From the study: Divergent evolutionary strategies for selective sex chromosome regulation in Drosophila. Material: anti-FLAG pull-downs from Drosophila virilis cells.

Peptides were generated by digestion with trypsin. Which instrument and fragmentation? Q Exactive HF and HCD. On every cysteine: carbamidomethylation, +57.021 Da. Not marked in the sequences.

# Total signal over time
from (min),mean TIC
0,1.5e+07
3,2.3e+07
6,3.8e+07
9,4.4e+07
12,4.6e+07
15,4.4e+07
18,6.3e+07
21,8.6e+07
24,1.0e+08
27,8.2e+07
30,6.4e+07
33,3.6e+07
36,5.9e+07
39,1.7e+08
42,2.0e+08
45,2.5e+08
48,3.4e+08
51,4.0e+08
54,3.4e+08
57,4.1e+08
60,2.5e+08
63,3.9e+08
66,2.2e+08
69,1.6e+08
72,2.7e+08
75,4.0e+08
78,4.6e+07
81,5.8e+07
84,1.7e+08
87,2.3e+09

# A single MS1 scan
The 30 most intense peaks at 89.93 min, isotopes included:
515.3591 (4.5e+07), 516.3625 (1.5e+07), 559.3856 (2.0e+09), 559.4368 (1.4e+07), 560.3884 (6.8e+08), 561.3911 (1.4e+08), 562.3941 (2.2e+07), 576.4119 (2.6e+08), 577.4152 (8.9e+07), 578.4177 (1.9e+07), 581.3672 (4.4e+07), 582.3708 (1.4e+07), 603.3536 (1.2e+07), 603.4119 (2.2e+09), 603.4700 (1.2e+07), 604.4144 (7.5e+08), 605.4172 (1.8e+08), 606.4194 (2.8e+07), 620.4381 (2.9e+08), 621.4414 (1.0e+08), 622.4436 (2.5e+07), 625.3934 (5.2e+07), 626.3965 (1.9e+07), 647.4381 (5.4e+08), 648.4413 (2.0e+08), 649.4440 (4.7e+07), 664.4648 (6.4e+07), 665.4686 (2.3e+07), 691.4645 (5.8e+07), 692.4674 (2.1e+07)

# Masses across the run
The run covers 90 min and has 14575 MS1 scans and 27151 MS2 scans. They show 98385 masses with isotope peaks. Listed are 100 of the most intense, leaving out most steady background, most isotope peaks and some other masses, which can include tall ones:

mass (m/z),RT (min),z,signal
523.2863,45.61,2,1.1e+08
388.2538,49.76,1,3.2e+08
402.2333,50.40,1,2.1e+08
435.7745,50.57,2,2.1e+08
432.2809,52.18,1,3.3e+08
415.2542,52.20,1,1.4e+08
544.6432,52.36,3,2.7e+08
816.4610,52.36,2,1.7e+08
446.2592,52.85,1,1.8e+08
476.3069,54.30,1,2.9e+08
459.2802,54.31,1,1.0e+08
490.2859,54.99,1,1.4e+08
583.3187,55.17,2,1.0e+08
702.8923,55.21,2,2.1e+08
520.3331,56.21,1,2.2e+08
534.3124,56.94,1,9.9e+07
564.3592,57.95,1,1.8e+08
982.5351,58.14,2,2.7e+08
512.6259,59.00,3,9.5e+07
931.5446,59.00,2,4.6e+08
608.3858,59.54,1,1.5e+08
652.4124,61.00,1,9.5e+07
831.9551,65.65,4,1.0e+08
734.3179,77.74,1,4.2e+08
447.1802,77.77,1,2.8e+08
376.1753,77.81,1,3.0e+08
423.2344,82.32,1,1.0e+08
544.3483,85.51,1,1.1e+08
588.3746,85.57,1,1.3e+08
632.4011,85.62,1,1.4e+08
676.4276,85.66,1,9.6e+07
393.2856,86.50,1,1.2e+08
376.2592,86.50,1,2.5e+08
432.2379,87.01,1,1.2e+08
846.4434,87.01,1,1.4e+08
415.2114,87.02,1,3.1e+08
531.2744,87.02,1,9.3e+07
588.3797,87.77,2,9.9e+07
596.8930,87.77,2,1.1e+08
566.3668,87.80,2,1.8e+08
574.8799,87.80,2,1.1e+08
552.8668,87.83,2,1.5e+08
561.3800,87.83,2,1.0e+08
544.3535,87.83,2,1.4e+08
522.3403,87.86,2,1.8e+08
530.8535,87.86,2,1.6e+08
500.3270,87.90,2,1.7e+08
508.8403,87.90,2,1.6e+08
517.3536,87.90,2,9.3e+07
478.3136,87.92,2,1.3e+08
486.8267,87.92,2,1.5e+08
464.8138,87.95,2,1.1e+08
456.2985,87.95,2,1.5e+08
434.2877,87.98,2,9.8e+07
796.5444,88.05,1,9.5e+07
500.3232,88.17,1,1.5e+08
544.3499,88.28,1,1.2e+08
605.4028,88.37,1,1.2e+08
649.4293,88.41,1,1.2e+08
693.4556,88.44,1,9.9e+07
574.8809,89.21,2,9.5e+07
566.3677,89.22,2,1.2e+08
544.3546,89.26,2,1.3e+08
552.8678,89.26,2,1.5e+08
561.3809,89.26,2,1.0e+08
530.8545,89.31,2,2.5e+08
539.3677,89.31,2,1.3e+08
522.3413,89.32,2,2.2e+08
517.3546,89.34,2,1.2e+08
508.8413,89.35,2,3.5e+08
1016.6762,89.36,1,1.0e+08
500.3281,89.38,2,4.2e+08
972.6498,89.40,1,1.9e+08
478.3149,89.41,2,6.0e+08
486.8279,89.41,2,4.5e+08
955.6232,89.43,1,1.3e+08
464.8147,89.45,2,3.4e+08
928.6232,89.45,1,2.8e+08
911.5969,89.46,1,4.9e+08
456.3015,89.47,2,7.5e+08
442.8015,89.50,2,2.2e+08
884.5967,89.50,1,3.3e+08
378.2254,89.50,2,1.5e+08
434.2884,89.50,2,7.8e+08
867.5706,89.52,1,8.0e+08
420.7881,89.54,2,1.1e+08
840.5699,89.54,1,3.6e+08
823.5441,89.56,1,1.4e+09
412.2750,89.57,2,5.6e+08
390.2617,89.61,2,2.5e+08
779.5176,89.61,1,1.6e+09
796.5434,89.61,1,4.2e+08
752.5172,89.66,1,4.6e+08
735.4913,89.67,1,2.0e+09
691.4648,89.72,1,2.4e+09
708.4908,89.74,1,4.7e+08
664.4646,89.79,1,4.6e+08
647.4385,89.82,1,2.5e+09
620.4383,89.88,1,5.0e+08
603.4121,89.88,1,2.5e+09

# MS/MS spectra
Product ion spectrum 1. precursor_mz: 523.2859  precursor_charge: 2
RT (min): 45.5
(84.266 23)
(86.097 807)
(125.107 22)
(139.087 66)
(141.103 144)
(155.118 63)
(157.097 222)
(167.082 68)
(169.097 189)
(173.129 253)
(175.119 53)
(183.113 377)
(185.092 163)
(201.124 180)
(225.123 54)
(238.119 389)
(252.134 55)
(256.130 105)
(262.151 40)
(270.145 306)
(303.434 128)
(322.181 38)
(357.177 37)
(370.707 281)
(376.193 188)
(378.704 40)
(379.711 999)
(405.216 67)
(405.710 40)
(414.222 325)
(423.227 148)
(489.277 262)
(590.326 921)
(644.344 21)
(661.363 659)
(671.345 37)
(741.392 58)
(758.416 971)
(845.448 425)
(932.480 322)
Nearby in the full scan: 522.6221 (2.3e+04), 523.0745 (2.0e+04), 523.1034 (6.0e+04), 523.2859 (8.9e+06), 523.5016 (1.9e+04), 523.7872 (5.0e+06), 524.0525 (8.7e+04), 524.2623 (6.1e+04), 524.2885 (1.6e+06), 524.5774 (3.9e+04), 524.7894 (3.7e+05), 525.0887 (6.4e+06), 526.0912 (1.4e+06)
Best hit: LSSPATLNSR - 99%
From: Trypsin (P00761, Sus scrofa), a common contaminant
Labelled peaks: y1 (175.119), y2 (262.151), y3 (376.193), y4 (489.277), y5 (590.326), y6 (661.363), y7 (758.416), y7^2+ (379.711), y8 (845.448), y8^2+ (423.227), y9 (932.480), b2 (201.124), y6-H2O^2+ (322.181), y7-NH3 (741.392), y7-H2O^2+ (370.707), y8-H2O^2+ (414.222), b2-H2O (183.113), b3-H2O (270.145), a2 (173.129), internal PA-CO (141.103), internal SP-CO (157.097), internal SP-H2O (167.082), internal PA (169.097), internal SP (185.092), internal SPA-H2O (238.119), internal SPA (256.130), internal SPAT (357.177), L/I immonium (86.097)

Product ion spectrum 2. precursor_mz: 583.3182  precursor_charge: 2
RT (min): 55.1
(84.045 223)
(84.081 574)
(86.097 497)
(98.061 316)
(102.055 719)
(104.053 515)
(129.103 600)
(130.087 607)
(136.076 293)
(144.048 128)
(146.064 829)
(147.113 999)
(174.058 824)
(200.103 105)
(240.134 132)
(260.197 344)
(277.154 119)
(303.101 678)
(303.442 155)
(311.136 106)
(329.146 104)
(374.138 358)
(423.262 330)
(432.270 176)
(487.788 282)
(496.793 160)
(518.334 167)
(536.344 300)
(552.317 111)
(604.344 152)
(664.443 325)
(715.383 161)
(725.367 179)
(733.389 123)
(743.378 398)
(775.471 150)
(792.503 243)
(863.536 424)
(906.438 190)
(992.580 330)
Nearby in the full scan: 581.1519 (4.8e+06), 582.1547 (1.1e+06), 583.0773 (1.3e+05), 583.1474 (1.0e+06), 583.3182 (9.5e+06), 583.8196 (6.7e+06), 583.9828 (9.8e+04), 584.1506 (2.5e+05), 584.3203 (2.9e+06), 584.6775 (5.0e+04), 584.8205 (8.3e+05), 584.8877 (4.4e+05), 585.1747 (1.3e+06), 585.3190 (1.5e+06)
Best hit: (+42.01)-MEAQKLYIK - 99%
From: Msl-2, isoform A (Dvir\msl-2, B4LSG7)
Labelled peaks: y1 (147.113), y2 (260.197), y3 (423.262), y4 (536.344), y5 (664.443), y6 (792.503), y7 (863.536), y7^2+ (432.270), y8 (992.580), y8^2+ (496.793), b1 (174.058), b2 (303.101), b3 (374.138), b6 (743.378), b7 (906.438), y1-H2O (129.103), y1-NH3 (130.087), y4-H2O (518.334), y6-NH3 (775.471), y8-H2O^2+ (487.788), b6-H2O (725.367), a1 (146.064), a6 (715.383), internal AQ (200.103), internal LY (277.154), internal EAQ-H2O (311.136), internal EAQ (329.146), E-H2O immonium (84.045), K-NH3 immonium (84.081), L/I immonium (86.097), E immonium (102.055), M immonium (104.053), Y immonium (136.076)

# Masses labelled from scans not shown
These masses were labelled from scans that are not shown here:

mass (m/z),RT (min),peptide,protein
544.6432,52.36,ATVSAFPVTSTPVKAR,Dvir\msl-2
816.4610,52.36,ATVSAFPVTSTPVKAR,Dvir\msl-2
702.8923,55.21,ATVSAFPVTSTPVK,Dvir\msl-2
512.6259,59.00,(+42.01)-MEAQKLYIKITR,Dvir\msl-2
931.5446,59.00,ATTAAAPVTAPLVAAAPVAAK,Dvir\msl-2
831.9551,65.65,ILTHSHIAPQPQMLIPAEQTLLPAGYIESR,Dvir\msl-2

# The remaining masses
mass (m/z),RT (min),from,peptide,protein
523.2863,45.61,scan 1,LSSPATLNSR,"Trypsin (P00761) of Sus scrofa, a contaminant"
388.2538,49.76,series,"likely a PEG-type polymer or detergent, in a series with steps of C2H4O",-
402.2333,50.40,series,"likely a PEG-type polymer or detergent, in a series with steps of C2H4O",-
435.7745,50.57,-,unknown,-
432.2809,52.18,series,"likely a PEG-type polymer or detergent, in a series with steps of C2H4O",-
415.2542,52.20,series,"likely a PEG-type polymer or detergent, in a series with steps of C2H4O",-
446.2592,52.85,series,"likely a PEG-type polymer or detergent, in a series with steps of C2H4O",-
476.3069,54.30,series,"likely a PEG-type polymer or detergent, in a series with steps of C2H4O",-
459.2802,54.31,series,"likely a PEG-type polymer or detergent, in a series with steps of C2H4O",-
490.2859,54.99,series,"likely a PEG-type polymer or detergent, in a series with steps of C2H4O",-
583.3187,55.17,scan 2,(+42.01)-MEAQKLYIK,Dvir\msl-2
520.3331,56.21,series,"likely a PEG-type polymer or detergent, in a series with steps of C2H4O",-
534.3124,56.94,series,"likely a PEG-type polymer or detergent, in a series with steps of C2H4O",-
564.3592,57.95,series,"likely a PEG-type polymer or detergent, in a series with steps of C2H4O",-
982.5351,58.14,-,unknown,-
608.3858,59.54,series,"likely a PEG-type polymer or detergent, in a series with steps of C2H4O",-
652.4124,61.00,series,"likely a PEG-type polymer or detergent, in a series with steps of C2H4O",-
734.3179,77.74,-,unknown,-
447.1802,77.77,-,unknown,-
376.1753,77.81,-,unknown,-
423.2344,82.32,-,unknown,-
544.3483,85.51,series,"likely a PEG-type polymer or detergent, in a series with steps of C2H4O",-
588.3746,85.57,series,"likely a PEG-type polymer or detergent, in a series with steps of C2H4O",-
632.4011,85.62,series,"likely a PEG-type polymer or detergent, in a series with steps of C2H4O",-
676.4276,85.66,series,"likely a PEG-type polymer or detergent, in a series with steps of C2H4O",-
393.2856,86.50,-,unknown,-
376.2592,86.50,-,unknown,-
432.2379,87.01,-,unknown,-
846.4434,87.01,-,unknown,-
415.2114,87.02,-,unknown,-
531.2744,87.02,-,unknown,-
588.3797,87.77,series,"likely a PEG-type polymer or detergent, in a series with steps of C2H4O",-
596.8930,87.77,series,"likely a PEG-type polymer or detergent, in a series with steps of C2H4O",-
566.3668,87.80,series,"likely a PEG-type polymer or detergent, in a series with steps of C2H4O",-
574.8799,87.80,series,"likely a PEG-type polymer or detergent, in a series with steps of C2H4O",-
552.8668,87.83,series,"likely a PEG-type polymer or detergent, in a series with steps of C2H4O",-
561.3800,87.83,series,"likely a PEG-type polymer or detergent, in a series with steps of C2H4O",-
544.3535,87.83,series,"likely a PEG-type polymer or detergent, in a series with steps of C2H4O",-
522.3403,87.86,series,"likely a PEG-type polymer or detergent, in a series with steps of C2H4O",-
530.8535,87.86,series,"likely a PEG-type polymer or detergent, in a series with steps of C2H4O",-
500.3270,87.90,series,"likely a PEG-type polymer or detergent, in a series with steps of C2H4O",-
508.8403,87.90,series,"likely a PEG-type polymer or detergent, in a series with steps of C2H4O",-
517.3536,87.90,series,"likely a PEG-type polymer or detergent, in a series with steps of C2H4O",-
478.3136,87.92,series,"likely a PEG-type polymer or detergent, in a series with steps of C2H4O",-
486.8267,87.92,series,"likely a PEG-type polymer or detergent, in a series with steps of C2H4O",-
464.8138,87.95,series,"likely a PEG-type polymer or detergent, in a series with steps of C2H4O",-
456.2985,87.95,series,"likely a PEG-type polymer or detergent, in a series with steps of C2H4O",-
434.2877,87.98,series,"likely a PEG-type polymer or detergent, in a series with steps of C2H4O",-
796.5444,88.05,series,"likely a PEG-type polymer or detergent, in a series with steps of C2H4O",-
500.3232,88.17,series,"likely a PEG-type polymer or detergent, in a series with steps of C2H4O",-
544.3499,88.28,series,"likely a PEG-type polymer or detergent, in a series with steps of C2H4O",-
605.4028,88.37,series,"likely a PEG-type polymer or detergent, in a series with steps of C2H4O",-
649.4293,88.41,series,"likely a PEG-type polymer or detergent, in a series with steps of C2H4O",-
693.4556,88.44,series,"likely a PEG-type polymer or detergent, in a series with steps of C2H4O",-
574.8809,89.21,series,"likely a PEG-type polymer or detergent, in a series with steps of C2H4O",-
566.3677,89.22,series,"likely a PEG-type polymer or detergent, in a series with steps of C2H4O",-
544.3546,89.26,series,"likely a PEG-type polymer or detergent, in a series with steps of C2H4O",-
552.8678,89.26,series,"likely a PEG-type polymer or detergent, in a series with steps of C2H4O",-
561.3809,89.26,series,"likely a PEG-type polymer or detergent, in a series with steps of C2H4O",-
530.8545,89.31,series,"likely a PEG-type polymer or detergent, in a series with steps of C2H4O",-
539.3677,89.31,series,"likely a PEG-type polymer or detergent, in a series with steps of C2H4O",-
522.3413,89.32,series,"likely a PEG-type polymer or detergent, in a series with steps of C2H4O",-
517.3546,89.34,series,"likely a PEG-type polymer or detergent, in a series with steps of C2H4O",-
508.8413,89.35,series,"likely a PEG-type polymer or detergent, in a series with steps of C2H4O",-
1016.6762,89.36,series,"likely a PEG-type polymer or detergent, in a series with steps of C2H4O",-
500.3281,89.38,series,"likely a PEG-type polymer or detergent, in a series with steps of C2H4O",-
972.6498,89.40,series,"likely a PEG-type polymer or detergent, in a series with steps of C2H4O",-
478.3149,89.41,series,"likely a PEG-type polymer or detergent, in a series with steps of C2H4O",-
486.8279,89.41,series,"likely a PEG-type polymer or detergent, in a series with steps of C2H4O",-
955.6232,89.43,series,"likely a PEG-type polymer or detergent, in a series with steps of C2H4O",-
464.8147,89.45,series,"likely a PEG-type polymer or detergent, in a series with steps of C2H4O",-
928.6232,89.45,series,"likely a PEG-type polymer or detergent, in a series with steps of C2H4O",-
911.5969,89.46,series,"likely a PEG-type polymer or detergent, in a series with steps of C2H4O",-
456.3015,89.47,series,"likely a PEG-type polymer or detergent, in a series with steps of C2H4O",-
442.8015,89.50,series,"likely a PEG-type polymer or detergent, in a series with steps of C2H4O",-
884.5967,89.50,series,"likely a PEG-type polymer or detergent, in a series with steps of C2H4O",-
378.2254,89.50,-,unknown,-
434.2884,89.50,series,"likely a PEG-type polymer or detergent, in a series with steps of C2H4O",-
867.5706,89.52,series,"likely a PEG-type polymer or detergent, in a series with steps of C2H4O",-
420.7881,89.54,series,"likely a PEG-type polymer or detergent, in a series with steps of C2H4O",-
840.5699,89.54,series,"likely a PEG-type polymer or detergent, in a series with steps of C2H4O",-
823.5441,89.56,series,"likely a PEG-type polymer or detergent, in a series with steps of C2H4O",-
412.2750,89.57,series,"likely a PEG-type polymer or detergent, in a series with steps of C2H4O",-
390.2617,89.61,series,"likely a PEG-type polymer or detergent, in a series with steps of C2H4O",-
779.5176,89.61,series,"likely a PEG-type polymer or detergent, in a series with steps of C2H4O",-
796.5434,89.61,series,"likely a PEG-type polymer or detergent, in a series with steps of C2H4O",-
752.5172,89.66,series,"likely a PEG-type polymer or detergent, in a series with steps of C2H4O",-
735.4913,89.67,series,"likely a PEG-type polymer or detergent, in a series with steps of C2H4O",-
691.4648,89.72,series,"likely a PEG-type polymer or detergent, in a series with steps of C2H4O",-
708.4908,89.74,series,"likely a PEG-type polymer or detergent, in a series with steps of C2H4O",-
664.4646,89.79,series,"likely a PEG-type polymer or detergent, in a series with steps of C2H4O",-
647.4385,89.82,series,"likely a PEG-type polymer or detergent, in a series with steps of C2H4O",-
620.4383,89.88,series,"likely a PEG-type polymer or detergent, in a series with steps of C2H4O",-
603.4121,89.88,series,"likely a PEG-type polymer or detergent, in a series with steps of C2H4O",-

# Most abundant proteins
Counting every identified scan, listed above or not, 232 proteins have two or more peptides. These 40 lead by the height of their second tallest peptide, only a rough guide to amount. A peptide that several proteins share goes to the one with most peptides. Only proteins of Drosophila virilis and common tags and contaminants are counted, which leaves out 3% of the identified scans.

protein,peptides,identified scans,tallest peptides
"Msl-2, isoform A (Dvir\msl-2, B4LSG7)",83,148,4.6e+08 2.7e+08 2.1e+08
"Trypsin (P00761, Sus scrofa), a common contaminant",9,15,2.1e+08 1.1e+08 8.6e+07
"Heat shock 70 kDa protein cognate 4 (Dvir\GJ23202, B4LZZ9)",25,33,7.2e+07 4.6e+07 3.2e+07
"Keratin, type II cytoskeletal 1 (KRT1, P04264, Homo sapiens), a common contaminant",27,32,3.0e+07 2.5e+07 5.9e+06
"Tubulin alpha chain (Dvir\GJ24568, B4LZC9)",21,30,4.5e+07 2.0e+07 1.1e+07
"rRNA 2'-O-methyltransferase fibrillarin (Dvir\GJ21690, B4LL69)",18,28,3.3e+07 2.0e+07 1.1e+07
"Heat shock 70 kDa protein cognate 1 (Dvir\GJ11309, B4LC39)",9,12,2.0e+07 1.2e+07 1.0e+07
"Histone H1.3 (His1.3, Q94972)",37,48,1.8e+07 1.1e+07 9.6e+06
"ADP/ATP translocase (Dvir\GJ15782, B4M9X6)",12,18,1.3e+07 1.1e+07 5.4e+06
"Keratin, type I cytoskeletal 9 (KRT9, P35527, Homo sapiens), a common contaminant",22,29,2.1e+07 1.0e+07 9.2e+06
"Tubulin beta chain (Dvir\GJ20466, B4LNW8)",26,35,2.6e+07 9.5e+06 9.3e+06
"Male-specific lethal 1 (Dvir\msl-1, B4LSK2)",19,26,1.1e+07 6.3e+06 5.2e+06
"Uncharacterized protein (Dvir\GJ10887, B4M473)",28,35,5.7e+06 5.5e+06 4.4e+06
"Histone acetyltransferase (Dvir\GJ16786, B4M8C2)",10,12,7.8e+06 5.0e+06 1.6e+06
"Small ribosomal subunit protein uS17 (Dvir\GJ21555, A0A0Q9WB93)",14,17,7.0e+06 4.6e+06 3.9e+06
"Large ribosomal subunit protein eL21 (Dvir\GJ15013, B4LQQ0)",10,15,4.6e+06 4.5e+06 4.1e+06
"Large ribosomal subunit protein uL13 (Dvir\GJ11043, B4M520)",9,11,6.3e+06 4.3e+06 2.0e+06
"Large ribosomal subunit protein eL33 (Dvir\GJ24565, B4LZC4)",17,24,1.0e+07 4.2e+06 2.5e+06
"Keratin, type II cytoskeletal 2 epidermal (KRT2, P35908, Homo sapiens), a common contaminant",17,20,7.6e+06 4.0e+06 2.1e+06
"60S ribosomal protein L7a (Dvir\GJ16679, B4M825)",15,19,5.4e+06 3.8e+06 3.2e+06
"Endoplasmic reticulum chaperone BIP (Dvir\GJ16781, B4M8B4)",14,18,9.2e+06 3.7e+06 3.4e+06
"ATP synthase subunit beta (DVIR88_6g0010, D0Z794)",13,16,4.0e+06 3.7e+06 2.7e+06
"40S ribosomal protein S8 (Dvir\GJ10625, B4M5R4)",10,12,3.7e+06 3.6e+06 2.2e+06
"Large ribosomal subunit protein eL24 (Dvir\GJ18129, B4M8I6)",8,11,4.8e+06 3.6e+06 1.8e+06
"Small ribosomal subunit protein uS12 (Dvir\GJ22302, B4LLE1)",6,9,6.2e+06 3.6e+06 8.9e+05
"Uncharacterized protein, isoform A (Dvir\GJ23255, B4LZI6)",19,23,5.8e+06 3.5e+06 3.4e+06
"Large ribosomal subunit protein uL2 (Dvir\GJ12374, B4LDV0)",12,16,4.7e+06 3.5e+06 2.8e+06
"Elongation factor 1-alpha (Dvir\GJ17887, B4MDX7)",8,8,3.8e+06 3.3e+06 1.3e+06
"AAA+ ATPase domain-containing protein (Dvir\GJ23507, B4LWT4)",28,34,3.8e+06 3.0e+06 2.5e+06
"Large ribosomal subunit protein uL23 N-terminal domain-containing protein (Dvir\GJ12535, B4LBU6)",14,16,4.8e+06 2.9e+06 2.9e+06
"Large ribosomal subunit protein uL18 (Dvir\GJ15046, A0A0Q9WH39)",13,17,3.5e+06 2.8e+06 2.2e+06
"Large ribosomal subunit protein eL18 (Dvir\GJ13360, B4LI71)",12,15,4.1e+06 2.8e+06 1.4e+06
"Small ribosomal subunit protein eS1 (RpS3A, B4MEW8)",22,27,6.8e+06 2.7e+06 2.5e+06
"Large ribosomal subunit protein eL14 (RpL14, Q95ZE8)",11,15,2.8e+06 2.7e+06 2.2e+06
"KOW domain-containing protein (Dvir\GJ11849, B4LD51)",5,6,3.7e+06 2.7e+06 1.6e+06
"Large ribosomal subunit protein uL4 C-terminal domain-containing protein (Dvir\GJ10395, B4M6G6)",24,30,4.2e+06 2.5e+06 2.4e+06
"Keratin, type I cytoskeletal 10 (KRT10, P13645, Homo sapiens), a common contaminant",18,21,2.8e+06 2.5e+06 2.4e+06
"Large ribosomal subunit protein uL30 (Dvir\GJ17944, B4M9C2)",17,20,3.1e+06 2.5e+06 1.9e+06
"Uncharacterized protein, isoform A (Dvir\GJ14747, B4MEM3)",11,12,2.5e+06 2.3e+06 1.3e+06
"Large ribosomal subunit protein uL14 (Dvir\GJ22396, B4LMW0)",4,4,6.5e+06 2.3e+06 4.4e+05